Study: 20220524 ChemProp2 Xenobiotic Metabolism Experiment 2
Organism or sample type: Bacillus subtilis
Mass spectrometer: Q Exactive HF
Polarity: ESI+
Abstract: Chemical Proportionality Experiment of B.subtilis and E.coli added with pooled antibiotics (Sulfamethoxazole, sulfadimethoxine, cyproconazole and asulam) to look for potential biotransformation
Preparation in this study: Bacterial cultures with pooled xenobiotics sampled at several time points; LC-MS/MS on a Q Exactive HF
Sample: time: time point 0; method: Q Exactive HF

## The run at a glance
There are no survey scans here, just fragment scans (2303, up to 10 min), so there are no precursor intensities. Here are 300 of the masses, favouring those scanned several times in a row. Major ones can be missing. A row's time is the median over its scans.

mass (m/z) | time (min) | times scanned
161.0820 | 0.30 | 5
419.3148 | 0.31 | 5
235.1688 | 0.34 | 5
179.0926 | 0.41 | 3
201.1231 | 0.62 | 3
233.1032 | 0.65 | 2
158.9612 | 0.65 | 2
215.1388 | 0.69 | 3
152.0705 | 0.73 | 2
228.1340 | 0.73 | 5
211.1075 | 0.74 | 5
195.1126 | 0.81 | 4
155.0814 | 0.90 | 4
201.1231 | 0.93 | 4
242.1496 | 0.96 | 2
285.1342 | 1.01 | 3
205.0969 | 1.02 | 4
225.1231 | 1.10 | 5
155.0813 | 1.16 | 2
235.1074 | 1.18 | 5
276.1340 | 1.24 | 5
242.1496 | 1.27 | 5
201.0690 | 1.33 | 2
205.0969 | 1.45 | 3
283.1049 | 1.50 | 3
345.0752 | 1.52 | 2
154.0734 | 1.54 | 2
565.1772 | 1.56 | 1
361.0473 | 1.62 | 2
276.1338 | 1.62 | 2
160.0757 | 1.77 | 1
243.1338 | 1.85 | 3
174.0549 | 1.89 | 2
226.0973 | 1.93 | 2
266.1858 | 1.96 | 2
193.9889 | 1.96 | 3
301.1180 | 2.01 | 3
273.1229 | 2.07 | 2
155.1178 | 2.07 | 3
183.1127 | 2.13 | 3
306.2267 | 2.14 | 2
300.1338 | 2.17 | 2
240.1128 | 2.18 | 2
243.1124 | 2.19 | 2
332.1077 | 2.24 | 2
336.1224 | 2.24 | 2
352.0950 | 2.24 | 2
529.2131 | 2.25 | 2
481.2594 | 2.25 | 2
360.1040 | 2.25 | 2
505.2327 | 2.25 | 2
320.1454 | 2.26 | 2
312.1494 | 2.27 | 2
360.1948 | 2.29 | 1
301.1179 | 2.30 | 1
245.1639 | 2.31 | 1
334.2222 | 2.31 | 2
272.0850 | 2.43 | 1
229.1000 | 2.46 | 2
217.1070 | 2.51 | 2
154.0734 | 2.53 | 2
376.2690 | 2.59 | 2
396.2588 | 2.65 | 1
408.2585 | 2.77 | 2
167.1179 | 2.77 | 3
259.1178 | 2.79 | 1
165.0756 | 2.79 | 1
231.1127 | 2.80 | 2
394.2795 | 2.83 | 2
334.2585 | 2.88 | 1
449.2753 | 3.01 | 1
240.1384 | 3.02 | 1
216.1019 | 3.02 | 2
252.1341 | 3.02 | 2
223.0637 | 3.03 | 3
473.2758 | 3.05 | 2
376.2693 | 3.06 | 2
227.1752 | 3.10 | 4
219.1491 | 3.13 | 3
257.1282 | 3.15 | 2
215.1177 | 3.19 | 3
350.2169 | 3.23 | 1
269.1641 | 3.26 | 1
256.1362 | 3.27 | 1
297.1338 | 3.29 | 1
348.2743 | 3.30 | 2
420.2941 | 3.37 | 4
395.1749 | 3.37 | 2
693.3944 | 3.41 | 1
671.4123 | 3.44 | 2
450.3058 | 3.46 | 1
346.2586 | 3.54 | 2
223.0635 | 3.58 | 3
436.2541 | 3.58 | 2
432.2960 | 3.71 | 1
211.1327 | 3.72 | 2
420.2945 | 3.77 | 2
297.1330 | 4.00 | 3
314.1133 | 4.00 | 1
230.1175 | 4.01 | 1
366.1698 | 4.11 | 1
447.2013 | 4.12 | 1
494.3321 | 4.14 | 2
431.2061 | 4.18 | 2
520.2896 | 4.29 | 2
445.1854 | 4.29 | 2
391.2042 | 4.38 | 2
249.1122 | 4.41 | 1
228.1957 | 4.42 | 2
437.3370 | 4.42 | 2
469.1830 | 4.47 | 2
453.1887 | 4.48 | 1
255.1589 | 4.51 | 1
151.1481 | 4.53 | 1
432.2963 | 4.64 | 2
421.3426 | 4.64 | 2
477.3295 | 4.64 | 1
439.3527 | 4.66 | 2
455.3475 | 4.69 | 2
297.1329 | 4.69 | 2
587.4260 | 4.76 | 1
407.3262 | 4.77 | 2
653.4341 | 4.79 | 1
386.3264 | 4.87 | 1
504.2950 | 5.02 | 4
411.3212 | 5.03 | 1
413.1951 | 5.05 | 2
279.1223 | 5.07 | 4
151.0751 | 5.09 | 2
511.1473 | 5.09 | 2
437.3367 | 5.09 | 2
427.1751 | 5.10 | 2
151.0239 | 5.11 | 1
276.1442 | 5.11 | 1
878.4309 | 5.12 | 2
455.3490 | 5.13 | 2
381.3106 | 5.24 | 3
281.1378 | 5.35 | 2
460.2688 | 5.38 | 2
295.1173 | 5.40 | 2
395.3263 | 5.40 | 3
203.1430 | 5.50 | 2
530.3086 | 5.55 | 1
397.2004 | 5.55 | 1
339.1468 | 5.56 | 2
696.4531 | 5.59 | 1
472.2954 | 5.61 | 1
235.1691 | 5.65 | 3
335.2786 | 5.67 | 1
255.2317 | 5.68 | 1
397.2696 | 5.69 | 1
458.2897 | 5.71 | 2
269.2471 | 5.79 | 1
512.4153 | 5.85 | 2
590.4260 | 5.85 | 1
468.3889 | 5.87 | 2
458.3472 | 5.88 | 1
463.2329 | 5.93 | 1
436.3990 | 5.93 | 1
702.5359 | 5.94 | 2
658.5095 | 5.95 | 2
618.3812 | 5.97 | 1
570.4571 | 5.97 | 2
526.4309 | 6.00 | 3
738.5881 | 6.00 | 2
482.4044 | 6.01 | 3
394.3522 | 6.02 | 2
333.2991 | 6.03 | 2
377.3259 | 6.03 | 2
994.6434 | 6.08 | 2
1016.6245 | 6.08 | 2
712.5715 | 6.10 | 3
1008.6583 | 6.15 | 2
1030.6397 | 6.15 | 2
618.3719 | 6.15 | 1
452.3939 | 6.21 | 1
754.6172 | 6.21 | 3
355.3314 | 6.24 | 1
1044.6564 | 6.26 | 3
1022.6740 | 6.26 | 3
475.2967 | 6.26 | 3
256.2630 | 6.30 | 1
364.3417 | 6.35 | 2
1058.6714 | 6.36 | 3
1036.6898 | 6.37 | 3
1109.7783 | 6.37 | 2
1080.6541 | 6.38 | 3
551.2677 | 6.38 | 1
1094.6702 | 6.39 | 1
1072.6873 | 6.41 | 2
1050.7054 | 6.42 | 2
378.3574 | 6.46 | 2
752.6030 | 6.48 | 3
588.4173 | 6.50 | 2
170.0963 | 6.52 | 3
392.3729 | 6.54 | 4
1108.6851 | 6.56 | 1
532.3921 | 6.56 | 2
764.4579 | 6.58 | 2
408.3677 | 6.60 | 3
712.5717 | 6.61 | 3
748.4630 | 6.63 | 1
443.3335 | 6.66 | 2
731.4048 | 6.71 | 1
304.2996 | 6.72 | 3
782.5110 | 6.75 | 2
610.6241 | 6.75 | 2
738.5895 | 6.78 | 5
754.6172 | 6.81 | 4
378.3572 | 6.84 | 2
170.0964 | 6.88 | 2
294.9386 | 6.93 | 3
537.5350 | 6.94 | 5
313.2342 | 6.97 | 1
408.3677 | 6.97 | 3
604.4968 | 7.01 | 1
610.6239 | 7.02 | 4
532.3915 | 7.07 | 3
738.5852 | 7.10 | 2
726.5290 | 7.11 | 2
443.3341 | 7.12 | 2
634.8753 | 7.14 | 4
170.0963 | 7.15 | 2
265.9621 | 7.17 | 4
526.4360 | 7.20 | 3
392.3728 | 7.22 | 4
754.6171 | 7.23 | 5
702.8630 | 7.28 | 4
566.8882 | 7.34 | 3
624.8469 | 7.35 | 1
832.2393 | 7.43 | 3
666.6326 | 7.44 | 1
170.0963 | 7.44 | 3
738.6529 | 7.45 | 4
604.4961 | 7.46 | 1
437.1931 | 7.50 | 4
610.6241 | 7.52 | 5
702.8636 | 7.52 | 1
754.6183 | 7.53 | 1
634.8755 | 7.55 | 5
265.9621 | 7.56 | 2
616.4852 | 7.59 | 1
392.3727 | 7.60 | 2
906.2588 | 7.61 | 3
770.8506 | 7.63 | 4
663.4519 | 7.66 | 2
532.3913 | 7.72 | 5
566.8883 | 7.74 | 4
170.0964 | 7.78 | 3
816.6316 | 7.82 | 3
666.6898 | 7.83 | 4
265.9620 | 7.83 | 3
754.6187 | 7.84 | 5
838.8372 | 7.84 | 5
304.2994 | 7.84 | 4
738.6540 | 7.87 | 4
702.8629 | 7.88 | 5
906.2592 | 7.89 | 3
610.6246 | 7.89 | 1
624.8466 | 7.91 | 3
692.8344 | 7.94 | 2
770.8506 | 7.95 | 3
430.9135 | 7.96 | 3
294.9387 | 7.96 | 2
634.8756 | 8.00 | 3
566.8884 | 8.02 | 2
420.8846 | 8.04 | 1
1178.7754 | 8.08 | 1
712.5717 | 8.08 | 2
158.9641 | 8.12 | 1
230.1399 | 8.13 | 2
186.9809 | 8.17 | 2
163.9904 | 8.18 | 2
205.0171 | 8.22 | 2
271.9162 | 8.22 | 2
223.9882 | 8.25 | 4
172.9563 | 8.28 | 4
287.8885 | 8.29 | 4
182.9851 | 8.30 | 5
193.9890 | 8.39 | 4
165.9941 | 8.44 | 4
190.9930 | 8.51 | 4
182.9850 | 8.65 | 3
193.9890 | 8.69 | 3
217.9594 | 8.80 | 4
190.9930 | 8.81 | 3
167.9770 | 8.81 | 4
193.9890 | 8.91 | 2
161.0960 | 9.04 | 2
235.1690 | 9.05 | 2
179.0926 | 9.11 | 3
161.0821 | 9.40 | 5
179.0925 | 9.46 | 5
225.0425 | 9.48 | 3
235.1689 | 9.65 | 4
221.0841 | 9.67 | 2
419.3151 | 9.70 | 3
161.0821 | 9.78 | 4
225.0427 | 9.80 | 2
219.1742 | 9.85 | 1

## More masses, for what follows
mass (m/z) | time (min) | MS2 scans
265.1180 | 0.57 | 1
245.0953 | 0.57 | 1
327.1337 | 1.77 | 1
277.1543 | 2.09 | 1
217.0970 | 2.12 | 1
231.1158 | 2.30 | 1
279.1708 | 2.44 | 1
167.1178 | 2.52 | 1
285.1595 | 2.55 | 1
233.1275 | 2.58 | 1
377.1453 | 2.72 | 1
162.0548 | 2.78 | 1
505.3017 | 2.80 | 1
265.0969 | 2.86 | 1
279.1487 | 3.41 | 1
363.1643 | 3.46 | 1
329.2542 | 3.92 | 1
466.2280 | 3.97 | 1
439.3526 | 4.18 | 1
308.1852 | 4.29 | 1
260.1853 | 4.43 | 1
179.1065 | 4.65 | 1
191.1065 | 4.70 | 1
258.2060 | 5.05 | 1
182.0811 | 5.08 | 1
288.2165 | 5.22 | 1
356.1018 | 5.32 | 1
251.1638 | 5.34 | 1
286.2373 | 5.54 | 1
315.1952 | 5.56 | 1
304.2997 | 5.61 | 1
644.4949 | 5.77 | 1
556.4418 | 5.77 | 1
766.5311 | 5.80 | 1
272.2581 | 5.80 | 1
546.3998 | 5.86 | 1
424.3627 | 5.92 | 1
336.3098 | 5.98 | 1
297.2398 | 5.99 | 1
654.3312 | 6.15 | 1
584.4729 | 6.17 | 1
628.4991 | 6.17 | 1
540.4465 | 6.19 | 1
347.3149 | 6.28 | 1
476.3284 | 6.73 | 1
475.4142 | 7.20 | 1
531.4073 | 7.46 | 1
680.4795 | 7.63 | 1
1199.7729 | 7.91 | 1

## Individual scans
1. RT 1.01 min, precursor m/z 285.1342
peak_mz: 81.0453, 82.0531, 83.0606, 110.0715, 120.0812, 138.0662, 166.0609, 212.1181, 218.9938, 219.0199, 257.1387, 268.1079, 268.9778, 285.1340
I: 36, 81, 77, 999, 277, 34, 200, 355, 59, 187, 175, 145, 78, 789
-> Likely CYCLO(-HIS-PHE), O=C1NC(Cc2cnc[nH]2)C(=O)NC1Cc1ccccc1 or a close isomer (C15H16N4O2, [M+H]+). Class: Carboxylic acids and derivatives.
Peak formulas, by exact mass:
  285.1340 C15H17N4O2+ precursor
  268.1079 C15H14N3O2+ (loss of NH3)
  212.1181 C13H14N3+ (loss of C2H3NO2)
  166.0609 C7H8N3O2+
  120.0812 C8H10N+
  110.0715 C5H8N3+
  83.0606 C4H7N2+

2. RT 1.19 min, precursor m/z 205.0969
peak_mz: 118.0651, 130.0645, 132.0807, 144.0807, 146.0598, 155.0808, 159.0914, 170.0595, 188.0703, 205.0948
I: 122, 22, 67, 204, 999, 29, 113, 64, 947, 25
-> Tryptophan, C11H12N2O2, [M+H]+, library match (level 2). SMILES c12ccccc1c(CC(N)C(=O)O)c[nH]2 Could also be O=C(O)CNCc1c[nH]c2ccccc12. (Organoheterocyclic compounds / Indoles and derivatives).
Peak formulas, by exact mass:
  188.0703 C11H10NO2+ (loss of NH3)
  170.0595 C11H8NO+ (loss of H2O + NH3)
  159.0914 C10H11N2+ (loss of CH2O2)
  146.0598 C9H8NO+ (loss of C2H5NO)
  144.0807 C10H10N+ (loss of CH3NO2)
  132.0807 C9H10N+ (loss of C2H3NO2)
  130.0645 C9H8N+ (loss of C2H5NO2)
  118.0651 C8H8N+ (loss of C3H5NO2)

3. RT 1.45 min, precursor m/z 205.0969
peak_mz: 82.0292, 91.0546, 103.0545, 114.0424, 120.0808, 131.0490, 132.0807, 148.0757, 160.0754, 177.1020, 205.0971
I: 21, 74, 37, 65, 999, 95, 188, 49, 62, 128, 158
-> Tentatively O=C1CNC(=O)C(Cc2ccccc2)N1 or a related isomer (C11H12N2O2, [M+H]+). Class: Carboxylic acids and derivatives.
Peak formulas, by exact mass:
  205.0971 C11H13N2O2+ precursor
  177.1020 C10H13N2O+ (loss of CO)
  160.0754 C10H10NO+ (loss of CH3NO)
  148.0757 C9H10NO+ (loss of C2H3NO)
  132.0807 C9H10N+ (loss of C2H3NO2)
  131.0490 C9H7O+ (loss of C2H6N2O)
  120.0808 C8H10N+ (loss of C3H3NO2)
  91.0546 C7H7+

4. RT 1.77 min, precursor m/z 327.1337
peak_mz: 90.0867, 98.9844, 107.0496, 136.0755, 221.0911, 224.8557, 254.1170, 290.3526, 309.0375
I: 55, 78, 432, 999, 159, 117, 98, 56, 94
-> Likely O=C1NC(Cc2ccc(O)cc2)C(=O)NC1Cc1ccc(O)cc1 or a close isomer (C18H18N2O4, [M+H]+). Class: Carboxylic acids and derivatives.
Peak formulas, by exact mass:
  254.1170 C16H16NO2+ (loss of C2H3NO2)
  136.0755 C8H10NO+
  107.0496 C7H7O+

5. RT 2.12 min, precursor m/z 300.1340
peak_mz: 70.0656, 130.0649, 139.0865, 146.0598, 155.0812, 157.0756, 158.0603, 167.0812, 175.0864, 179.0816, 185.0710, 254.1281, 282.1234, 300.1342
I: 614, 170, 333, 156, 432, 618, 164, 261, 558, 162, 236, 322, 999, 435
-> Tentatively O=C1C2CC3(O)c4ccccc4NC3N2C(=O)C2CCCN12 or a related isomer (C16H17N3O3, [M+H]+). Class: Indoles and derivatives.
Peak formulas, by exact mass:
  300.1342 C16H18N3O3+ precursor
  282.1234 C16H16N3O2+ (loss of H2O)
  254.1281 C15H16N3O+ (loss of CH2O2)
  185.0710 C11H9N2O+
  179.0816 C9H11N2O2+
  175.0864 C10H11N2O+
  167.0812 C8H11N2O2+
  158.0603 C10H8NO+
  157.0756 C10H9N2+
  155.0812 C7H11N2O2+
  146.0598 C9H8NO+
  139.0865 C7H11N2O+
  130.0649 C9H8N+
  70.0656 C4H8N+

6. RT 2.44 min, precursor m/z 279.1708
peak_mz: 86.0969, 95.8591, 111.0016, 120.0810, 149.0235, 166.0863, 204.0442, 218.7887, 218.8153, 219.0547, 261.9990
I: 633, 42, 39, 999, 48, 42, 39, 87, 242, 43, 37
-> Tentatively H-Phe-Leu-OH, CC(C)CC(NC(=O)C(N)Cc1ccccc1)C(=O)O or a related isomer (C15H22N2O3, [M+H]+). Class: Carboxylic acids and derivatives.
Peak formulas, by exact mass:
  166.0863 C9H12NO2+
  149.0235 C8H5O3+
  120.0810 C8H10N+
  86.0969 C5H12N+

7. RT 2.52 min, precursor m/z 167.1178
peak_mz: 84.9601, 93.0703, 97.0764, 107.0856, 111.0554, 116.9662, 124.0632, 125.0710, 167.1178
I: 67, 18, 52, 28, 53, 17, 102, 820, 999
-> [M+H]+ of C9H14N2O, probably 3-Isobutyl-2-methoxypyrazine, COc1nccnc1CC(C)C. Class: Diazines.
Ranked candidates for C9H14N2O [M+H]+:
  3-Isobutyl-2-methoxypyrazine, COc1nccnc1CC(C)C (74%)
  5-methyl-3-(2-methylpropyl)-1H-pyrazin-2-one, Cc1c[nH]c(=O)c(CC(C)C)n1 (4%)
  none of these (22%)
Peak formulas, by exact mass:
  167.1178 C9H15N2O+ precursor
  125.0710 C6H9N2O+ (loss of C3H6)
  124.0632 C6H8N2O+•
  111.0554 C5H7N2O+ (loss of C4H8)
  97.0764 C5H9N2+ (loss of C4H6O)

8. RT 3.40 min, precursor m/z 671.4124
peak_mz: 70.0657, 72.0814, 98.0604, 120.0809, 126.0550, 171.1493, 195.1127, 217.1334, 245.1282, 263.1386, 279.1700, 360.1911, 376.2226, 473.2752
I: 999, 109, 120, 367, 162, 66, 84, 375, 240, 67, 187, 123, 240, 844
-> Tentatively CC(C)CC(NC(=O)C(Cc1ccccc1)NC(=O)C1CCCN1C(=O)C1CCCN1C(=O)C(NC(=O)C(N)C(C)C)C(C)C)C(=O)O or a related isomer (C35H54N6O7, [M+H]+). Class: Polypeptides.
Peak formulas, by exact mass:
  473.2752 C25H37N4O5+
  376.2226 C20H30N3O4+
  360.1911 C19H26N3O4+
  279.1700 C15H23N2O3+
  263.1386 C14H19N2O3+
  245.1282 C14H17N2O2+
  217.1334 C13H17N2O+
  195.1127 C10H15N2O2+
  171.1493 C9H19N2O+
  126.0550 C6H8NO2+
  120.0809 C8H10N+
  98.0604 C5H8NO+
  72.0814 C4H10N+
  70.0657 C4H8N+

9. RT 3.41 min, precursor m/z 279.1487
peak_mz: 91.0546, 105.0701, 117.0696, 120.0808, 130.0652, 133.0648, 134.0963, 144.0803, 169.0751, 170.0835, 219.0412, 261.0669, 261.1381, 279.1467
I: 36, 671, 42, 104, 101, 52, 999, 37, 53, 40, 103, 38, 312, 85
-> [M+H]+ of C18H18N2O, probably 1-(1H-indol-3-yl)-2-(2-phenylethylamino)ethanone, O=C(CNCCc1ccccc1)c1c[nH]c2ccccc12. Class: Indoles and derivatives.
Ranked candidates for C18H18N2O [M+H]+:
  1-(1H-indol-3-yl)-2-(2-phenylethylamino)ethanone, O=C(CNCCc1ccccc1)c1c[nH]c2ccccc12 (74%)
  none of these (26%)
Peak formulas, by exact mass:
  279.1467 C18H19N2O+ precursor
  261.1381 C18H17N2+ (loss of H2O)
  134.0963 C9H12N+
  133.0648 C9H9O+
  130.0652 C9H8N+ indolylmethyl (quinolinium)
  120.0808 C8H10N+
  117.0696 C9H9+
  105.0701 C8H9+

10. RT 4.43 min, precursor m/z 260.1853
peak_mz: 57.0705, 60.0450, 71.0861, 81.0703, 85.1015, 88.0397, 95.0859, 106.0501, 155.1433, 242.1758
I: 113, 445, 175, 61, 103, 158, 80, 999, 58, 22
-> Level 2: Ser-C10:0 | C13H25NO4 | [M+H]+ | CCCCCCCCCC(=O)NC(CO)C(=O)O.
Peak formulas, by exact mass:
  242.1758 C13H24NO3+ (loss of H2O)
  155.1433 C10H19O+
  106.0501 C3H8NO3+
  95.0859 C7H11+
  88.0397 C3H6NO2+
  85.1015 C6H13+
  81.0703 C6H9+
  71.0861 C5H11+
  60.0450 C2H6NO+
  57.0705 C4H9+

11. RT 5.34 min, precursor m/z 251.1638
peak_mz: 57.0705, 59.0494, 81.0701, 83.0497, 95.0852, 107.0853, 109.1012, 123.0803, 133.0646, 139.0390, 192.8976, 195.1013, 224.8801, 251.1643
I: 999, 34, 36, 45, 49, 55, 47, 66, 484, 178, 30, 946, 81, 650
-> Tentatively 3,5-Di-Tert-Butyl-4-Hydroxybenzoic Acid, CC(C)(C)c1cc(C(=O)O)cc(C(C)(C)C)c1O (C15H22O3, [M+H]+). Class: Benzene and substituted derivatives.
Ranked candidates for C15H22O3 [M+H]+:
  3,5-Di-Tert-Butyl-4-Hydroxybenzoic Acid, CC(C)(C)c1cc(C(=O)O)cc(C(C)(C)C)c1O (68%)
  none of these (32%)
Peak formulas, by exact mass:
  251.1643 C15H23O3+ precursor
  195.1013 C11H15O3+ (loss of C4H8)
  139.0390 C7H7O3+
  133.0646 C9H9O+
  123.0803 C8H11O+
  109.1012 C8H13+
  107.0853 C8H11+
  95.0852 C7H11+
  83.0497 C5H7O+
  57.0705 C4H9+

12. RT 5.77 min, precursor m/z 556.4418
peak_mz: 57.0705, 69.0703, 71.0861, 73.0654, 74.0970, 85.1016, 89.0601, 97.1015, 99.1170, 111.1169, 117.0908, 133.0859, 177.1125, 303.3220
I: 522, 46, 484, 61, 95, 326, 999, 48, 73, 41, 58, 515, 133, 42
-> Likely Octaethylene glycol monododecyl ether, CCCCCCCCCCCCOCCOCCOCCOCCOCCOCCOCCOCCO or a close isomer (C28H58O9, [M+NH4]+). Class: Organooxygen compounds.
Peak formulas, by exact mass:
  177.1125 C8H17O4+
  133.0859 C6H13O3+
  117.0908 C6H13O2+
  111.1169 C8H15+
  99.1170 C7H15+
  97.1015 C7H13+
  89.0601 C4H9O2+
  85.1016 C6H13+
  73.0654 C4H9O+
  71.0861 C5H11+
  69.0703 C5H9+
  57.0705 C4H9+

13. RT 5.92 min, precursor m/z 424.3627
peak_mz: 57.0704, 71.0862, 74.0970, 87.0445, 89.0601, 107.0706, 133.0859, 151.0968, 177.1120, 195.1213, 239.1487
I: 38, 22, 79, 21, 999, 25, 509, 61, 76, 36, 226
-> Likely Laureth-5, CCCCCCCCCCCCOCCOCCOCCOCCOCCO or a close isomer (C22H46O6, [M+NH4]+). Class: Organooxygen compounds.
Ranked candidates for C22H46O6 [M+NH4]+:
  Laureth-5, CCCCCCCCCCCCOCCOCCOCCOCCOCCO (48%)
  CCCCCCCCCCC(C)OCCOCCOCCOCCOCCO (17%)
  CCCCCCCCCC(CC)OCCOCCOCCOCCOCCO (9%)
  CCCCCCCC(CCCC)OCCOCCOCCOCCOCCO (4%)
  none of these (22%)
Peak formulas, by exact mass:
  239.1487 C10H23O6+
  151.0968 C6H15O4+

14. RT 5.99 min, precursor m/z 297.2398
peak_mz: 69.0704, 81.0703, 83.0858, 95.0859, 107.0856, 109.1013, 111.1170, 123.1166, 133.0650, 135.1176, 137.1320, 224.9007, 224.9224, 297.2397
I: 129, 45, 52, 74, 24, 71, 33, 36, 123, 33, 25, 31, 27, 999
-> Likely 2-(2-dodecoxyethoxy)ethanol, CCCCCCCCCCCCOCCOCCO or a close isomer (C16H34O3, [M+Na]+). Class: Organooxygen compounds. This ion alone may not settle the call.
Peak formulas, by exact mass:
  297.2397 C16H34NaO3+ precursor
  137.1320 C10H17+
  135.1176 C10H15+
  123.1166 C9H15+
  111.1170 C8H15+
  109.1013 C8H13+
  107.0856 C8H11+
  95.0859 C7H11+
  83.0858 C6H11+
  81.0703 C6H9+
  69.0704 C5H9+

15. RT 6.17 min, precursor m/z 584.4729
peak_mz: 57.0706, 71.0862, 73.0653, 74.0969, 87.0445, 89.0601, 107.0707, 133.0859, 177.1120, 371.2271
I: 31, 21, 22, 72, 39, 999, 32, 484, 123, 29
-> Tentatively CCCCCCCCCCCCCCOCCOCCOCCOCCOCCOCCOCCOCCO or a related isomer (C30H62O9, [M+NH4]+). Class: Organooxygen compounds.
Peak formulas, by exact mass:
  177.1120 C8H17O4+
  133.0859 C6H13O3+
  89.0601 C4H9O2+

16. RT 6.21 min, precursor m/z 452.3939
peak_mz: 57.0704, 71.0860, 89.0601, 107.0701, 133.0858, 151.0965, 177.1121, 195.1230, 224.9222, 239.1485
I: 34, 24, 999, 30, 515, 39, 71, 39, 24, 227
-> Likely CCCCCCCCCCCCCCOCCOCCOCCOCCOCCO or a close isomer (C24H50O6, [M+NH4]+). Class: Organooxygen compounds.
Peak formulas, by exact mass:
  239.1485 C10H23O6+

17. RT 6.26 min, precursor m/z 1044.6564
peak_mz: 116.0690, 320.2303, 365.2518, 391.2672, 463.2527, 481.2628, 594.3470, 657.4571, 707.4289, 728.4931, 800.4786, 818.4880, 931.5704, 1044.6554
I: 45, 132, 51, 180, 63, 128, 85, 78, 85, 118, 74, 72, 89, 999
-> [M+Na]+ of Surfactin B (C52H91N7O13); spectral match. CC(C)CCCCCCCCC1CC(=O)NC(CCC(=O)O)C(=O)NC(CC(C)C)C(=O)NC(CC(C)C)C(=O)NC(C(C)C)C(=O)NC(CC(=O)O)C(=O)NC(CC(C)C)C(=O)NC(CC(C)C)C(=O)O1 Chain, branch and double-bond positions are not determined. Belongs to Peptidomimetics.

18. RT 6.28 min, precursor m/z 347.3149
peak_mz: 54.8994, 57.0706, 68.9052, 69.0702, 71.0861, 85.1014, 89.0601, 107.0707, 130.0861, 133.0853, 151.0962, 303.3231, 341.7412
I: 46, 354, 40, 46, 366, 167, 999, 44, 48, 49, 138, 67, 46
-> Likely 2-[2-(2-tetradecoxyethoxy)ethoxy]ethanol, CCCCCCCCCCCCCCOCCOCCOCCO or a close isomer (C20H42O4, [M+H]+). Class: Organooxygen compounds.
Peak formulas, by exact mass:
  151.0962 C6H15O4+
  107.0707 C4H11O3+
  85.1014 C6H13+
  71.0861 C5H11+
  69.0702 C5H9+
  57.0706 C4H9+

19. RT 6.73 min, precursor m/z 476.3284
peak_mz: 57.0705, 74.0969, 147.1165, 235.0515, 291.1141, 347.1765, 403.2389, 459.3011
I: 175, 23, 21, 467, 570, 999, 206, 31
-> Tentatively bis(2,4-ditert-butylphenyl) hydrogen phosphite, CC(C)(C)c1ccc(OP(O)Oc2ccc(C(C)(C)C)cc2C(C)(C)C)c(C(C)(C)C)c1 (C28H43O3P, [M+NH4]+). Class: Benzene and substituted derivatives.
Ranked candidates for C28H43O3P [M+NH4]+:
  bis(2,4-ditert-butylphenyl) hydrogen phosphite, CC(C)(C)c1ccc(OP(O)Oc2ccc(C(C)(C)C)cc2C(C)(C)C)c(C(C)(C)C)c1 (57%)
  none of these (43%)
Peak formulas, by exact mass:
  403.2389 C24H36O3P+ (loss of C4H11N)
  347.1765 C20H28O3P+
  291.1141 C16H20O3P+
  235.0515 C12H12O3P+
  57.0705 C4H9+

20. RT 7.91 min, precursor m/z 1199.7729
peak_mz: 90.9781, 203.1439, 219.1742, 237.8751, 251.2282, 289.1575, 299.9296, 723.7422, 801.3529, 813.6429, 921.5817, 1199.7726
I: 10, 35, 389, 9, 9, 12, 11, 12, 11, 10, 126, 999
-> Best structure, with high confidence: Antioxidant 1010, CC(C)(C)c1cc(CCC(=O)OCC(COC(=O)CCc2cc(C(C)(C)C)c(O)c(C(C)(C)C)c2)(COC(=O)CCc2cc(C(C)(C)C)c(O)c(C(C)(C)C)c2)COC(=O)CCc2cc(C(C)(C)C)c(O)c(C(C)(C)C)c2)cc(C(C)(C)C)c1O (C73H108O12, [M+Na]+).
Ranked candidates for C73H108O12 [M+Na]+:
  Antioxidant 1010, CC(C)(C)c1cc(CCC(=O)OCC(COC(=O)CCc2cc(C(C)(C)C)c(O)c(C(C)(C)C)c2)(COC(=O)CCc2cc(C(C)(C)C)c(O)c(C(C)(C)C)c2)COC(=O)CCc2cc(C(C)(C)C)c(O)c(C(C)(C)C)c2)cc(C(C)(C)C)c1O (92%)
  none of these (8%)
Peak formulas, by exact mass:
  1199.7726 C73H108NaO12+ precursor
  219.1742 C15H23O+
  203.1439 C14H19O+

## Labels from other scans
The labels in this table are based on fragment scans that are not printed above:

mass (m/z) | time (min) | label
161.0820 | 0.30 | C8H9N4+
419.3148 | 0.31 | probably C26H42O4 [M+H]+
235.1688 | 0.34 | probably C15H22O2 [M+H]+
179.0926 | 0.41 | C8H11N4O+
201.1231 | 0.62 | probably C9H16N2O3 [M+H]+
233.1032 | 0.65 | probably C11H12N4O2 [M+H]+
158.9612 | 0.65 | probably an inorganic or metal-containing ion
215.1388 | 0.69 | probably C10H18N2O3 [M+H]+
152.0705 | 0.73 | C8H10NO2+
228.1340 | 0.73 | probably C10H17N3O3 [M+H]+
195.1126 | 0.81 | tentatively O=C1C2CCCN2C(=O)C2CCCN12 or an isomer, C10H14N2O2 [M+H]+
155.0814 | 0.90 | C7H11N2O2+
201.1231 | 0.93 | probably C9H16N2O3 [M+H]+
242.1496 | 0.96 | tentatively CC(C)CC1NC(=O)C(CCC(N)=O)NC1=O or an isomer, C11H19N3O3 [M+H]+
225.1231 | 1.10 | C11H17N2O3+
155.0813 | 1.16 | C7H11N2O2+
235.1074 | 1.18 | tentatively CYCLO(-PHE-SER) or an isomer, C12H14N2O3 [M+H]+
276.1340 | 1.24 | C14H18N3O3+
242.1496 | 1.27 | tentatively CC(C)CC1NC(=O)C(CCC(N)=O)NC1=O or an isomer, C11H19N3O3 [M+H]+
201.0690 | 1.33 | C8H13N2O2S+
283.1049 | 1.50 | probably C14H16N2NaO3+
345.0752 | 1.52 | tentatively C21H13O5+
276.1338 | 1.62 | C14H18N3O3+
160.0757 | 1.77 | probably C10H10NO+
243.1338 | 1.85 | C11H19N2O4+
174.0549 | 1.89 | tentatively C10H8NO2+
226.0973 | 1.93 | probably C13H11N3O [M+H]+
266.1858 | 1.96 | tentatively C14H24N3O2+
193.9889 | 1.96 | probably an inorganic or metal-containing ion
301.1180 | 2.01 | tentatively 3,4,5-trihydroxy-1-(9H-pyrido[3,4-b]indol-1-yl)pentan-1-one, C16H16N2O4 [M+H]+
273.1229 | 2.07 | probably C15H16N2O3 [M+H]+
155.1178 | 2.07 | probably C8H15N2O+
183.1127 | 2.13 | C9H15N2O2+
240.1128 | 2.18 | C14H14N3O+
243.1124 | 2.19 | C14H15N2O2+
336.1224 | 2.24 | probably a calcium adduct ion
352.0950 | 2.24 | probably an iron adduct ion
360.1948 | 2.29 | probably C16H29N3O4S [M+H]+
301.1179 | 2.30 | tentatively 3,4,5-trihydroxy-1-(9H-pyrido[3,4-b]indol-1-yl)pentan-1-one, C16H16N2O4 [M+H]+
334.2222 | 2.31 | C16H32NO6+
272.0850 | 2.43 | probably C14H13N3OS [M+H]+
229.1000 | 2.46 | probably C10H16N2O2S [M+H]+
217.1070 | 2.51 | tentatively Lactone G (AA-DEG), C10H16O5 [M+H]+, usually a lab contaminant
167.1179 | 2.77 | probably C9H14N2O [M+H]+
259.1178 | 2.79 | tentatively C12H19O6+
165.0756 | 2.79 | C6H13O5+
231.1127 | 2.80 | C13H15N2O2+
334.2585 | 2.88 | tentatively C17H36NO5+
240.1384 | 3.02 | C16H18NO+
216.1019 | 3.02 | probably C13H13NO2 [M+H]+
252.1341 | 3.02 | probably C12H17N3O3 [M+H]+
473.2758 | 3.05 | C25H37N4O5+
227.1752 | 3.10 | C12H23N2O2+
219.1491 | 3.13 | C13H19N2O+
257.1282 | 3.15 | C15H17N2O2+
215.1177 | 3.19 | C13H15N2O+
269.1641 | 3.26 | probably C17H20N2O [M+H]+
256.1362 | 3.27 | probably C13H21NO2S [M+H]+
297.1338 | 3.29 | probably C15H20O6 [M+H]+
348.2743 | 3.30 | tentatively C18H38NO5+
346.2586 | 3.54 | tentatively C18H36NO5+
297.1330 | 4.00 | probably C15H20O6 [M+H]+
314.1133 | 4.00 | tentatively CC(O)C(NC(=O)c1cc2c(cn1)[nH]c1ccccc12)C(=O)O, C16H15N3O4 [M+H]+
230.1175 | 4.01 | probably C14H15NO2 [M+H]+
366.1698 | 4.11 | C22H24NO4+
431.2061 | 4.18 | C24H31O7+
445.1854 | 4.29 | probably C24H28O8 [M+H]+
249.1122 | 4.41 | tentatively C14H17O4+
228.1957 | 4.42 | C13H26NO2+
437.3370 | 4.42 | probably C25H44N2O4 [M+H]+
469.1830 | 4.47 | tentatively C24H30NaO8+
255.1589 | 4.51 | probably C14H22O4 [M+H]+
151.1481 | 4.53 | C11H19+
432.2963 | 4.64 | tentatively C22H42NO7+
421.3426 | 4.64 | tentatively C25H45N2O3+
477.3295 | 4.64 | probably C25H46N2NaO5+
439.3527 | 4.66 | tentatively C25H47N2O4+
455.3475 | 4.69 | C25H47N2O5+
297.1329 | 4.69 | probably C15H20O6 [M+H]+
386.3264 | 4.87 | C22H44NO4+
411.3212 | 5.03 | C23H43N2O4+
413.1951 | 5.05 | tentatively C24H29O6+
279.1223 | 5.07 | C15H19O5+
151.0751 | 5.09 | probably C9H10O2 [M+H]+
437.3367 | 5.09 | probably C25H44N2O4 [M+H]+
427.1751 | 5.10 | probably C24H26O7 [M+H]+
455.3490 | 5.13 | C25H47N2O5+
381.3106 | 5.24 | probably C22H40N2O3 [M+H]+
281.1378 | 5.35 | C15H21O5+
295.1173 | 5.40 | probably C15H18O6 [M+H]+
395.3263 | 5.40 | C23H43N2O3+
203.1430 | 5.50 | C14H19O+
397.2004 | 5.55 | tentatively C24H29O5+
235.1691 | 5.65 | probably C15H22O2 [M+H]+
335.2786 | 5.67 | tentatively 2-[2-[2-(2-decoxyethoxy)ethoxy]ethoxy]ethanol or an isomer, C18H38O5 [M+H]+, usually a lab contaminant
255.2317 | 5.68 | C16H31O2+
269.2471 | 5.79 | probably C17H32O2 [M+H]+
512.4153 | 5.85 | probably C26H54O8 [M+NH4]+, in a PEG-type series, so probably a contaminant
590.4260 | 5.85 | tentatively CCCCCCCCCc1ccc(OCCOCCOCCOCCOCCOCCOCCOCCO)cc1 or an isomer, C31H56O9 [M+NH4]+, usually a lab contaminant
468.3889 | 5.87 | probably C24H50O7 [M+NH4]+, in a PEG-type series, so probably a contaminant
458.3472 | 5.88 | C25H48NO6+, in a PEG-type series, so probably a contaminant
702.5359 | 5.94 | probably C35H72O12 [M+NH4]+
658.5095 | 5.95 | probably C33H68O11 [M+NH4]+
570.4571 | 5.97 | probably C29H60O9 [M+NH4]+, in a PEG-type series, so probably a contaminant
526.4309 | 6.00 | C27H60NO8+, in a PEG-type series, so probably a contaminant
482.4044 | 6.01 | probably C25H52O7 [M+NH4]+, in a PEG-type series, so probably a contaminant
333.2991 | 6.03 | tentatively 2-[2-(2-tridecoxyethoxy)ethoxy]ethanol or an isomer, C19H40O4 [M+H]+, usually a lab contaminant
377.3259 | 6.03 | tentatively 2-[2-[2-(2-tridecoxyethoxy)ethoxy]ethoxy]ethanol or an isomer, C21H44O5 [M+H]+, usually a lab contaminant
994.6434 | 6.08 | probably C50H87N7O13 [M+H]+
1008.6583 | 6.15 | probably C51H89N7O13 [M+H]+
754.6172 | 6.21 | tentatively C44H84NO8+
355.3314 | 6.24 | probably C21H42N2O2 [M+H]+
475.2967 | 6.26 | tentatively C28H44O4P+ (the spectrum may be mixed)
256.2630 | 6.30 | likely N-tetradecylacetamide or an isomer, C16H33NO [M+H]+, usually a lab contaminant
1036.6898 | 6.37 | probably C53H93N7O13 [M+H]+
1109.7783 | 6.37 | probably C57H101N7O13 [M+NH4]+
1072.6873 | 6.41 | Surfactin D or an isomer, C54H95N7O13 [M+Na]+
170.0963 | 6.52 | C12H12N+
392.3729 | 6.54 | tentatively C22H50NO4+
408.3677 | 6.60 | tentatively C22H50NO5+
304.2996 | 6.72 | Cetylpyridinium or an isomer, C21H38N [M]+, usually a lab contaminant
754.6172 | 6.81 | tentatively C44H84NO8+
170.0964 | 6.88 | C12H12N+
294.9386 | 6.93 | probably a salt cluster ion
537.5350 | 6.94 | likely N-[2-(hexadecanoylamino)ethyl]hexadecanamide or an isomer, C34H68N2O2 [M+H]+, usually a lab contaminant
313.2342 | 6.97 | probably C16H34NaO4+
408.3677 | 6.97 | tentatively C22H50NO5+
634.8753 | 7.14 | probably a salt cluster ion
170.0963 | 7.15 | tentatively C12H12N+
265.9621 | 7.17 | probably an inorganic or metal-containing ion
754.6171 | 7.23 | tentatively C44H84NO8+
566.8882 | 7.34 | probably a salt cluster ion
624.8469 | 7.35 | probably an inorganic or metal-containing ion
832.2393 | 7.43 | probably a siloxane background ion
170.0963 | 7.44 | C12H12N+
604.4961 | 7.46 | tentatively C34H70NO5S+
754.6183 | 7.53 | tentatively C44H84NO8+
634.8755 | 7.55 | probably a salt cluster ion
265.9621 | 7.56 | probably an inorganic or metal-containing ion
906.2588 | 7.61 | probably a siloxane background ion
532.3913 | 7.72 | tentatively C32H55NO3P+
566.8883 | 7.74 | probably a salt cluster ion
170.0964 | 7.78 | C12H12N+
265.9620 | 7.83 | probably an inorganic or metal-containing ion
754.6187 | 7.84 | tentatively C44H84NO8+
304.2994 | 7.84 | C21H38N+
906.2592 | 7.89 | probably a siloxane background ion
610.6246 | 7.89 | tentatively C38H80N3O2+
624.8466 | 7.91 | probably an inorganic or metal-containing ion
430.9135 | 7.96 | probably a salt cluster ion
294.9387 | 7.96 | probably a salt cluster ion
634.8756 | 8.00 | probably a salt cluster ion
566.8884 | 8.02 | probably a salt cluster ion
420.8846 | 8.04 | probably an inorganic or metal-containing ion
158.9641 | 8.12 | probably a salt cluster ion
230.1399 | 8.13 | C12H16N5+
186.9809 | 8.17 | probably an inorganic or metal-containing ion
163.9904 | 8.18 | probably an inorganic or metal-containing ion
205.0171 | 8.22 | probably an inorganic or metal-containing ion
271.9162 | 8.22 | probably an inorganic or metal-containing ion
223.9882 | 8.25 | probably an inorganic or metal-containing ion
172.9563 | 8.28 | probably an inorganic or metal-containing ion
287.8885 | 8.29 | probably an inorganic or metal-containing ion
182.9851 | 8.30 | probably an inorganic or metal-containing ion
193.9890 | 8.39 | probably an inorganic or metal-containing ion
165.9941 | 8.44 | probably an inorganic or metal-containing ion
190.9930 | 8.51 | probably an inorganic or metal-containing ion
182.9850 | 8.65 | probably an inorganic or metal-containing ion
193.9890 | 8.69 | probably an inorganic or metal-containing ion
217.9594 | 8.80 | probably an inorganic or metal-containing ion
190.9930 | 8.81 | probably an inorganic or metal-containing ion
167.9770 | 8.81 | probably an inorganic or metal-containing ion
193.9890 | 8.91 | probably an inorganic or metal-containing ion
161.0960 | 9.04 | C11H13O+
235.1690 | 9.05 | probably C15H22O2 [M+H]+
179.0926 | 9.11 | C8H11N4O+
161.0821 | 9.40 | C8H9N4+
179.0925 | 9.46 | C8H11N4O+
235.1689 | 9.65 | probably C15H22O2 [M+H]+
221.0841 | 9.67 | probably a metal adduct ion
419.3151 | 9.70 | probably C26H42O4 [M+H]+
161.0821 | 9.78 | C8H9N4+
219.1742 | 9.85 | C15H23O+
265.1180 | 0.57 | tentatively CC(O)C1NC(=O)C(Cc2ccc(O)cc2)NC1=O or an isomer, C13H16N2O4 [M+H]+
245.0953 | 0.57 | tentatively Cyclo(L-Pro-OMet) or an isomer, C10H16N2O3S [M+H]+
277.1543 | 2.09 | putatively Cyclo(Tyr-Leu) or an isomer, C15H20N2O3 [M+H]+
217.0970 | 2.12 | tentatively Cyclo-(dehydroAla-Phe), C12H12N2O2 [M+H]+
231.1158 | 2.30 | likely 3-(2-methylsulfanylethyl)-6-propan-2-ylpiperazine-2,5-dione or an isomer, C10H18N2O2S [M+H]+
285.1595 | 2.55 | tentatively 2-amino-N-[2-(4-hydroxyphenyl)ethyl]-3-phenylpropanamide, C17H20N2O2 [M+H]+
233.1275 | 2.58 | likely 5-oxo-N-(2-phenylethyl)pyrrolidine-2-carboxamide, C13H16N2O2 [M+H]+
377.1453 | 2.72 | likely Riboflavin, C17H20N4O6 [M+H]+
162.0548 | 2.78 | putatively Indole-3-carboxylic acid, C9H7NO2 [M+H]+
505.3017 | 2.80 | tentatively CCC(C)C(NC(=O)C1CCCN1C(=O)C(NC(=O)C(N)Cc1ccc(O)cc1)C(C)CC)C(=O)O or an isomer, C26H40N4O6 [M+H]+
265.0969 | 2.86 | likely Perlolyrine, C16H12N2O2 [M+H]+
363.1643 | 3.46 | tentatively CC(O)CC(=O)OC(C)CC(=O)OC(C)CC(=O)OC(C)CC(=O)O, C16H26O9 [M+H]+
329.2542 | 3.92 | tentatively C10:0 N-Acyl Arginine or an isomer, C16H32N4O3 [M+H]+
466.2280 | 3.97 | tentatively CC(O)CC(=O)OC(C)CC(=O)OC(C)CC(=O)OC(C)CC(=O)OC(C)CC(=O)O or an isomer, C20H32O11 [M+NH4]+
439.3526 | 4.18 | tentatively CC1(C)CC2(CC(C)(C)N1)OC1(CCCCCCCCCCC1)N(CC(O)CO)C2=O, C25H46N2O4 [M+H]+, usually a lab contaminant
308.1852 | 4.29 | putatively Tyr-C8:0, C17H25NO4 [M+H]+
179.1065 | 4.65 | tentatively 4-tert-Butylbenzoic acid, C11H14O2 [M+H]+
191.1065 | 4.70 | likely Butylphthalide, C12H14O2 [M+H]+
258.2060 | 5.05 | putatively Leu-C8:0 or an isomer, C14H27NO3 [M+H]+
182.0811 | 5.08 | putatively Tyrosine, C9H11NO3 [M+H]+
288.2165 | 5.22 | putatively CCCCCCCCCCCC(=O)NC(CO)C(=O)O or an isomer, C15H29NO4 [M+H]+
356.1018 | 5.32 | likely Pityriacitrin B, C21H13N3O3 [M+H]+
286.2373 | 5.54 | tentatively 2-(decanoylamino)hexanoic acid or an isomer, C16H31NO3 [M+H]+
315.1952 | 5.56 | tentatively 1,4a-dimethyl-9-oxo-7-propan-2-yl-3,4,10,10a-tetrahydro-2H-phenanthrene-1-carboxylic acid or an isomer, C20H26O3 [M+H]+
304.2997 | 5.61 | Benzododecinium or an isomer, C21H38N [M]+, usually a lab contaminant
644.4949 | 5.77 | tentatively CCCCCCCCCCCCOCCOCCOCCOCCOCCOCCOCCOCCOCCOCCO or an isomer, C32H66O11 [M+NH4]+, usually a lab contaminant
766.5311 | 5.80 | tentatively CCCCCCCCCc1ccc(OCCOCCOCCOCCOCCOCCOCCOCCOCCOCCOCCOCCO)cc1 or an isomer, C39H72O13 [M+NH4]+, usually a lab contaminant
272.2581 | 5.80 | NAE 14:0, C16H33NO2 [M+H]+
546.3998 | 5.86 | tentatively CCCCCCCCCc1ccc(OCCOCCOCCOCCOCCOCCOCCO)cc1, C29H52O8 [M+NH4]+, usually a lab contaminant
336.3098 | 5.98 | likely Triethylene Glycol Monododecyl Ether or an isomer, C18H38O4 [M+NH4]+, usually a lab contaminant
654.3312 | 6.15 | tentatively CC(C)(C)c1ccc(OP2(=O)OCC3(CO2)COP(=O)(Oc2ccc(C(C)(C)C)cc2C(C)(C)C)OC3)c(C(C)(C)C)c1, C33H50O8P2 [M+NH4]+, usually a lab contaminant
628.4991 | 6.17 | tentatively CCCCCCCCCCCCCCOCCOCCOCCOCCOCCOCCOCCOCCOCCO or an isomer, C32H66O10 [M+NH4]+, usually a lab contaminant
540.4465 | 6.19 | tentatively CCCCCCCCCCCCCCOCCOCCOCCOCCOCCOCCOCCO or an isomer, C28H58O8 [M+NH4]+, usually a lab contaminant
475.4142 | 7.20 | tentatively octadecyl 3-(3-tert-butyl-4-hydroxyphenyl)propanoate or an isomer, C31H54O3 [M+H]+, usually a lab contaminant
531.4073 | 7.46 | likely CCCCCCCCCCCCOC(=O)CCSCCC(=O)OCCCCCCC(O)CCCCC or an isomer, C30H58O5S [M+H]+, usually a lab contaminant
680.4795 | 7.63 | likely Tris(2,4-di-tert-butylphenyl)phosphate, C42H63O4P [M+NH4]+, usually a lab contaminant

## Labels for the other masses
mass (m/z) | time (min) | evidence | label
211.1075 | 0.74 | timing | probably [M+H-NH3]+ of the molecule that gives 228.1340 (C10H17N3O3)
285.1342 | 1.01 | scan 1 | likely CYCLO(-HIS-PHE) or an isomer, C15H16N4O2 [M+H]+
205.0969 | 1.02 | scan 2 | putatively Tryptophan or an isomer, C11H12N2O2 [M+H]+
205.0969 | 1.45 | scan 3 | tentatively O=C1CNC(=O)C(Cc2ccccc2)N1 or an isomer, C11H12N2O2 [M+H]+
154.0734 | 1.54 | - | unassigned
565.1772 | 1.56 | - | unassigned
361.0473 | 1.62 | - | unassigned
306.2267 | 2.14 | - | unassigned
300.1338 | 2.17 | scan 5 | tentatively O=C1C2CC3(O)c4ccccc4NC3N2C(=O)C2CCCN12 or an isomer, C16H17N3O3 [M+H]+
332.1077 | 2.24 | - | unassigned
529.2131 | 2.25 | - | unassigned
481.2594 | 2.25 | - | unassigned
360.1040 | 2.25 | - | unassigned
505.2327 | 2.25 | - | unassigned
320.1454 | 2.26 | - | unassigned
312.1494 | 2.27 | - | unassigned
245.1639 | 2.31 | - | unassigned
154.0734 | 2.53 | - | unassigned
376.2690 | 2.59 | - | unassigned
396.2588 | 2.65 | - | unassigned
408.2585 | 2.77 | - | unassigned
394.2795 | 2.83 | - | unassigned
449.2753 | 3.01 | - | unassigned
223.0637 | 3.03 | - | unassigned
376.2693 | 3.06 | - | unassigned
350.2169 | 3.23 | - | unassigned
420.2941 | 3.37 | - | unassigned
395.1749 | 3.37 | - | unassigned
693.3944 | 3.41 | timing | probably [M+Na]+ of the molecule that gives 671.4123 (C35H54N6O7)
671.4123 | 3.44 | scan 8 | tentatively CC(C)CC(NC(=O)C(Cc1ccccc1)NC(=O)C1CCCN1C(=O)C1CCCN1C(=O)C(NC(=O)C(N)C(C)C)C(C)C)C(=O)O or an isomer, C35H54N6O7 [M+H]+
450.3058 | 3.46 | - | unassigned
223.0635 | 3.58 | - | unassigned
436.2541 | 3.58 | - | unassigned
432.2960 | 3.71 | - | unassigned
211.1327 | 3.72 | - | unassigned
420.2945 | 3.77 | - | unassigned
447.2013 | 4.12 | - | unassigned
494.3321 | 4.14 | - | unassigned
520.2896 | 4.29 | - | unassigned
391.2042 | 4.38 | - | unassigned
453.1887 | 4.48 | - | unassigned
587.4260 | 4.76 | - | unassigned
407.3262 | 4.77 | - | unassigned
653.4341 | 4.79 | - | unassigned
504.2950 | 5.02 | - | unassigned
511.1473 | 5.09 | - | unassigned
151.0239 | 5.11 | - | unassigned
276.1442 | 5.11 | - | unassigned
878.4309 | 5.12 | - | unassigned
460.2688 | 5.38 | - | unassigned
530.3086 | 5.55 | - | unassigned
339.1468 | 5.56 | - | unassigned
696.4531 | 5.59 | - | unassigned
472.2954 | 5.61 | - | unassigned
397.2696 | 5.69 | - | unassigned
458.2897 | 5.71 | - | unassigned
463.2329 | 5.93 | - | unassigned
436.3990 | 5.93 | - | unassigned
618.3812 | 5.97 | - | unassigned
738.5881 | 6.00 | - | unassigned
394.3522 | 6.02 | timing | probably [M+NH4]+ of the molecule that gives 377.3259 (C21H44O5), usually a lab contaminant
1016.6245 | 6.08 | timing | probably [M+Na]+ of the molecule that gives 994.6434 (C50H87N7O13)
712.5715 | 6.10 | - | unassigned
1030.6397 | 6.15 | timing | probably [M+Na]+ of the molecule that gives 1008.6583 (C51H89N7O13)
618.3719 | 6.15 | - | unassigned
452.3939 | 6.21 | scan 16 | likely CCCCCCCCCCCCCCOCCOCCOCCOCCOCCO or an isomer, C24H50O6 [M+NH4]+, usually a lab contaminant
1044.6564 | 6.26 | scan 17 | putatively Surfactin B or an isomer, C52H91N7O13 [M+Na]+
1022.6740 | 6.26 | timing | probably [M+H]+ of the molecule that gives 1044.6564 (putatively Surfactin B or an isomer)
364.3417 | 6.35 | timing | probably [M+NH4]+ of the molecule that gives 347.3149 (likely 2-[2-(2-tetradecoxyethoxy)ethoxy]ethanol or an isomer), usually a lab contaminant
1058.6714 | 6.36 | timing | probably [M+Na]+ of the molecule that gives 1036.6898 (C53H93N7O13)
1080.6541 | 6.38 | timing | probably [M+2Na-H]+ of the molecule that gives 1036.6898 (C53H93N7O13)
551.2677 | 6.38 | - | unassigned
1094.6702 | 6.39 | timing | probably [M+2Na-H]+ of the molecule that gives 1072.6873 (Surfactin D or an isomer)
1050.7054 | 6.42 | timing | probably [M+H]+ of the molecule that gives 1072.6873 (Surfactin D or an isomer)
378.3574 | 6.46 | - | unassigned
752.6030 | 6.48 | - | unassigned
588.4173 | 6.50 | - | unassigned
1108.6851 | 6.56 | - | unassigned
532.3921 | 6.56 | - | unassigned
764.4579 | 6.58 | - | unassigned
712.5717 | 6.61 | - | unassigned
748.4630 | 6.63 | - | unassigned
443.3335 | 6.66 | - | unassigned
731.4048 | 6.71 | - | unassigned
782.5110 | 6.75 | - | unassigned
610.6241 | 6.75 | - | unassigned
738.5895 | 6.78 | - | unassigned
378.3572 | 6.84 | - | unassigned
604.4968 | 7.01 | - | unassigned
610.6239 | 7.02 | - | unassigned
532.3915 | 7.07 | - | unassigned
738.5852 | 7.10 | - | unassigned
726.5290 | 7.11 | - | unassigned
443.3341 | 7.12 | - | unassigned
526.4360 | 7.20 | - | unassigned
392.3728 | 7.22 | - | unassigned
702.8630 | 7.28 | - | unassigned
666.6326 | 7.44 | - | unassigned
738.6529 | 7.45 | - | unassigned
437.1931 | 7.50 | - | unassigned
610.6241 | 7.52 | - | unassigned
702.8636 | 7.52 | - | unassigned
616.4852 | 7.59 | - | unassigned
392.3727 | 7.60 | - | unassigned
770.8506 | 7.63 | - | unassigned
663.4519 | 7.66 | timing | probably [M+H]+ of the molecule that gives 680.4795 (likely Tris(2,4-di-tert-butylphenyl)phosphate), usually a lab contaminant
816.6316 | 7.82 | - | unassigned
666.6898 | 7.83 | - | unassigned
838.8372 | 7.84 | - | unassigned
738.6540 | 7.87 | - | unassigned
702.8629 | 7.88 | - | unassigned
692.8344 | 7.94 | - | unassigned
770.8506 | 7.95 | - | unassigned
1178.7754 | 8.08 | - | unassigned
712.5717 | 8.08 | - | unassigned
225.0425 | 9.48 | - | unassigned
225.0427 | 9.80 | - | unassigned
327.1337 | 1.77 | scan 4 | likely O=C1NC(Cc2ccc(O)cc2)C(=O)NC1Cc1ccc(O)cc1 or an isomer, C18H18N2O4 [M+H]+
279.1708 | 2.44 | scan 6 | tentatively H-Phe-Leu-OH or an isomer, C15H22N2O3 [M+H]+
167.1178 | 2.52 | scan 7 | likely 3-Isobutyl-2-methoxypyrazine, C9H14N2O [M+H]+
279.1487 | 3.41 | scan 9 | likely 1-(1H-indol-3-yl)-2-(2-phenylethylamino)ethanone, C18H18N2O [M+H]+
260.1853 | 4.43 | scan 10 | putatively Ser-C10:0, C13H25NO4 [M+H]+
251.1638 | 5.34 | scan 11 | tentatively 3,5-Di-Tert-Butyl-4-Hydroxybenzoic Acid, C15H22O3 [M+H]+, usually a lab contaminant
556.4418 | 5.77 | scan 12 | likely Octaethylene glycol monododecyl ether or an isomer, C28H58O9 [M+NH4]+, usually a lab contaminant
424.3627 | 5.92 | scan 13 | likely Laureth-5 or an isomer, C22H46O6 [M+NH4]+, usually a lab contaminant
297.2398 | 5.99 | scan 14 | likely 2-(2-dodecoxyethoxy)ethanol or an isomer, C16H34O3 [M+Na]+, usually a lab contaminant
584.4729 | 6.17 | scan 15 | tentatively CCCCCCCCCCCCCCOCCOCCOCCOCCOCCOCCOCCOCCO or an isomer, C30H62O9 [M+NH4]+, usually a lab contaminant
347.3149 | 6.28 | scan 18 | likely 2-[2-(2-tetradecoxyethoxy)ethoxy]ethanol or an isomer, C20H42O4 [M+H]+, usually a lab contaminant
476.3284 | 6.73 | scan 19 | tentatively bis(2,4-ditert-butylphenyl) hydrogen phosphite, C28H43O3P [M+NH4]+, usually a lab contaminant
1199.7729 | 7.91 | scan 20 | Antioxidant 1010, C73H108O12 [M+Na]+, usually a lab contaminant

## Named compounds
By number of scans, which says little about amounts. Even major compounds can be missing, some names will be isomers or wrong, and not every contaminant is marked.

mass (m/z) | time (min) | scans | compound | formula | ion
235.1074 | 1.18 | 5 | tentatively CYCLO(-PHE-SER) or an isomer | C12H14N2O3 | [M+H]+
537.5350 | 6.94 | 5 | likely N-[2-(hexadecanoylamino)ethyl]hexadecanamide or an isomer, usually a lab contaminant | C34H68N2O2 | [M+H]+
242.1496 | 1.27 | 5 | tentatively CC(C)CC1NC(=O)C(CCC(N)=O)NC1=O or an isomer | C11H19N3O3 | [M+H]+
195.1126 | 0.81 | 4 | tentatively O=C1C2CCCN2C(=O)C2CCCN12 or an isomer | C10H14N2O2 | [M+H]+
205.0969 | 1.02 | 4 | putatively Tryptophan or an isomer | C11H12N2O2 | [M+H]+
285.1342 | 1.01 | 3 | likely CYCLO(-HIS-PHE) or an isomer | C15H16N4O2 | [M+H]+
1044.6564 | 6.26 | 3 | putatively Surfactin B or an isomer | C52H91N7O13 | [M+Na]+
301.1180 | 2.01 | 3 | tentatively 3,4,5-trihydroxy-1-(9H-pyrido[3,4-b]indol-1-yl)pentan-1-one | C16H16N2O4 | [M+H]+
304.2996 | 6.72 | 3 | Cetylpyridinium or an isomer, usually a lab contaminant | C21H38N | [M]+
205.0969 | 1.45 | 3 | tentatively O=C1CNC(=O)C(Cc2ccccc2)N1 or an isomer | C11H12N2O2 | [M+H]+
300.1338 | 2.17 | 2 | tentatively O=C1C2CC3(O)c4ccccc4NC3N2C(=O)C2CCCN12 or an isomer | C16H17N3O3 | [M+H]+
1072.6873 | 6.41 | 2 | Surfactin D or an isomer | C54H95N7O13 | [M+Na]+
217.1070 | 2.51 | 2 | tentatively Lactone G (AA-DEG), usually a lab contaminant | C10H16O5 | [M+H]+
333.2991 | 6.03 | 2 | tentatively 2-[2-(2-tridecoxyethoxy)ethoxy]ethanol or an isomer, usually a lab contaminant | C19H40O4 | [M+H]+
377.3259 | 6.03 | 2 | tentatively 2-[2-[2-(2-tridecoxyethoxy)ethoxy]ethoxy]ethanol or an isomer, usually a lab contaminant | C21H44O5 | [M+H]+
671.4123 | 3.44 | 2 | tentatively CC(C)CC(NC(=O)C(Cc1ccccc1)NC(=O)C1CCCN1C(=O)C1CCCN1C(=O)C(NC(=O)C(N)C(C)C)C(C)C)C(=O)O or an isomer | C35H54N6O7 | [M+H]+
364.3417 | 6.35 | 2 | likely 2-[2-(2-tetradecoxyethoxy)ethoxy]ethanol or an isomer, usually a lab contaminant | C20H42O4 | probably [M+NH4]+
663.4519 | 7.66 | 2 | likely Tris(2,4-di-tert-butylphenyl)phosphate, usually a lab contaminant | C42H63O4P | probably [M+H]+
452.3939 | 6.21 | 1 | likely CCCCCCCCCCCCCCOCCOCCOCCOCCOCCO or an isomer, usually a lab contaminant | C24H50O6 | [M+NH4]+
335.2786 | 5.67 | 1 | tentatively 2-[2-[2-(2-decoxyethoxy)ethoxy]ethoxy]ethanol or an isomer, usually a lab contaminant | C18H38O5 | [M+H]+
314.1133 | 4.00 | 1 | tentatively CC(O)C(NC(=O)c1cc2c(cn1)[nH]c1ccccc12)C(=O)O | C16H15N3O4 | [M+H]+
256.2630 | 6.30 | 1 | likely N-tetradecylacetamide or an isomer, usually a lab contaminant | C16H33NO | [M+H]+
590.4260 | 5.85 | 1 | tentatively CCCCCCCCCc1ccc(OCCOCCOCCOCCOCCOCCOCCOCCO)cc1 or an isomer, usually a lab contaminant | C31H56O9 | [M+NH4]+
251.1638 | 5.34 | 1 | tentatively 3,5-Di-Tert-Butyl-4-Hydroxybenzoic Acid, usually a lab contaminant | C15H22O3 | [M+H]+
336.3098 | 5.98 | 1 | likely Triethylene Glycol Monododecyl Ether or an isomer, usually a lab contaminant | C18H38O4 | [M+NH4]+
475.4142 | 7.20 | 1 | tentatively octadecyl 3-(3-tert-butyl-4-hydroxyphenyl)propanoate or an isomer, usually a lab contaminant | C31H54O3 | [M+H]+
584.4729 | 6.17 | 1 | tentatively CCCCCCCCCCCCCCOCCOCCOCCOCCOCCOCCOCCOCCO or an isomer, usually a lab contaminant | C30H62O9 | [M+NH4]+
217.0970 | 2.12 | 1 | tentatively Cyclo-(dehydroAla-Phe) | C12H12N2O2 | [M+H]+
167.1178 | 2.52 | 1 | likely 3-Isobutyl-2-methoxypyrazine | C9H14N2O | [M+H]+
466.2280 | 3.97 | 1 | tentatively CC(O)CC(=O)OC(C)CC(=O)OC(C)CC(=O)OC(C)CC(=O)OC(C)CC(=O)O or an isomer | C20H32O11 | [M+NH4]+
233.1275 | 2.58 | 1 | likely 5-oxo-N-(2-phenylethyl)pyrrolidine-2-carboxamide | C13H16N2O2 | [M+H]+
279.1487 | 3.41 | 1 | likely 1-(1H-indol-3-yl)-2-(2-phenylethylamino)ethanone | C18H18N2O | [M+H]+
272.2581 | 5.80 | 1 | NAE 14:0 | C16H33NO2 | [M+H]+
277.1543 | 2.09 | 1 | putatively Cyclo(Tyr-Leu) or an isomer | C15H20N2O3 | [M+H]+
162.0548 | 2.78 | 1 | putatively Indole-3-carboxylic acid | C9H7NO2 | [M+H]+
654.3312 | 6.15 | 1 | tentatively CC(C)(C)c1ccc(OP2(=O)OCC3(CO2)COP(=O)(Oc2ccc(C(C)(C)C)cc2C(C)(C)C)OC3)c(C(C)(C)C)c1, usually a lab contaminant | C33H50O8P2 | [M+NH4]+
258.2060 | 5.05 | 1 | putatively Leu-C8:0 or an isomer | C14H27NO3 | [M+H]+
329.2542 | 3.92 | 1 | tentatively C10:0 N-Acyl Arginine or an isomer | C16H32N4O3 | [M+H]+
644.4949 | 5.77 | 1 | tentatively CCCCCCCCCCCCOCCOCCOCCOCCOCCOCCOCCOCCOCCOCCO or an isomer, usually a lab contaminant | C32H66O11 | [M+NH4]+
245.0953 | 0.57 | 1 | tentatively Cyclo(L-Pro-OMet) or an isomer | C10H16N2O3S | [M+H]+
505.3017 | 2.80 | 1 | tentatively CCC(C)C(NC(=O)C1CCCN1C(=O)C(NC(=O)C(N)Cc1ccc(O)cc1)C(C)CC)C(=O)O or an isomer | C26H40N4O6 | [M+H]+
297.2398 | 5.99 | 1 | likely 2-(2-dodecoxyethoxy)ethanol or an isomer, usually a lab contaminant | C16H34O3 | [M+Na]+
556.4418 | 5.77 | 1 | likely Octaethylene glycol monododecyl ether or an isomer, usually a lab contaminant | C28H58O9 | [M+NH4]+
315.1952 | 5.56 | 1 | tentatively 1,4a-dimethyl-9-oxo-7-propan-2-yl-3,4,10,10a-tetrahydro-2H-phenanthrene-1-carboxylic acid or an isomer | C20H26O3 | [M+H]+
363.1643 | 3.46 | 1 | tentatively CC(O)CC(=O)OC(C)CC(=O)OC(C)CC(=O)OC(C)CC(=O)O | C16H26O9 | [M+H]+
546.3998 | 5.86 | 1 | tentatively CCCCCCCCCc1ccc(OCCOCCOCCOCCOCCOCCOCCO)cc1, usually a lab contaminant | C29H52O8 | [M+NH4]+
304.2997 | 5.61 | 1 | Benzododecinium or an isomer, usually a lab contaminant | C21H38N | [M]+
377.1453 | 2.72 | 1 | likely Riboflavin | C17H20N4O6 | [M+H]+
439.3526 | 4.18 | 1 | tentatively CC1(C)CC2(CC(C)(C)N1)OC1(CCCCCCCCCCC1)N(CC(O)CO)C2=O, usually a lab contaminant | C25H46N2O4 | [M+H]+
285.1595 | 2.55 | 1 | tentatively 2-amino-N-[2-(4-hydroxyphenyl)ethyl]-3-phenylpropanamide | C17H20N2O2 | [M+H]+
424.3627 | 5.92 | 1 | likely Laureth-5 or an isomer, usually a lab contaminant | C22H46O6 | [M+NH4]+
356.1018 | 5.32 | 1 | likely Pityriacitrin B | C21H13N3O3 | [M+H]+
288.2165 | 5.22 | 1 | putatively CCCCCCCCCCCC(=O)NC(CO)C(=O)O or an isomer | C15H29NO4 | [M+H]+
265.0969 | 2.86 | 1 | likely Perlolyrine | C16H12N2O2 | [M+H]+
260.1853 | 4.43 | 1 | putatively Ser-C10:0 | C13H25NO4 | [M+H]+
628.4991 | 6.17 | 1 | tentatively CCCCCCCCCCCCCCOCCOCCOCCOCCOCCOCCOCCOCCOCCO or an isomer, usually a lab contaminant | C32H66O10 | [M+NH4]+
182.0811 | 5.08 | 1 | putatively Tyrosine | C9H11NO3 | [M+H]+
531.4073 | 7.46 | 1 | likely CCCCCCCCCCCCOC(=O)CCSCCC(=O)OCCCCCCC(O)CCCCC or an isomer, usually a lab contaminant | C30H58O5S | [M+H]+
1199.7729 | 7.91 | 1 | Antioxidant 1010, usually a lab contaminant | C73H108O12 | [M+Na]+
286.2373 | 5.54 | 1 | tentatively 2-(decanoylamino)hexanoic acid or an isomer | C16H31NO3 | [M+H]+
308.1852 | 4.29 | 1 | putatively Tyr-C8:0 | C17H25NO4 | [M+H]+
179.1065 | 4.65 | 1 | tentatively 4-tert-Butylbenzoic acid | C11H14O2 | [M+H]+
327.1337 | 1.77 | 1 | likely O=C1NC(Cc2ccc(O)cc2)C(=O)NC1Cc1ccc(O)cc1 or an isomer | C18H18N2O4 | [M+H]+
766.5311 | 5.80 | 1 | tentatively CCCCCCCCCc1ccc(OCCOCCOCCOCCOCCOCCOCCOCCOCCOCCOCCOCCO)cc1 or an isomer, usually a lab contaminant | C39H72O13 | [M+NH4]+
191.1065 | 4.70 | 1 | likely Butylphthalide | C12H14O2 | [M+H]+
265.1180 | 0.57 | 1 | tentatively CC(O)C1NC(=O)C(Cc2ccc(O)cc2)NC1=O or an isomer | C13H16N2O4 | [M+H]+
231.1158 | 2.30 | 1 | likely 3-(2-methylsulfanylethyl)-6-propan-2-ylpiperazine-2,5-dione or an isomer | C10H18N2O2S | [M+H]+
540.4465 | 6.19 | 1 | tentatively CCCCCCCCCCCCCCOCCOCCOCCOCCOCCOCCOCCO or an isomer, usually a lab contaminant | C28H58O8 | [M+NH4]+
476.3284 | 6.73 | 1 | tentatively bis(2,4-ditert-butylphenyl) hydrogen phosphite, usually a lab contaminant | C28H43O3P | [M+NH4]+
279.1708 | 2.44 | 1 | tentatively H-Phe-Leu-OH or an isomer | C15H22N2O3 | [M+H]+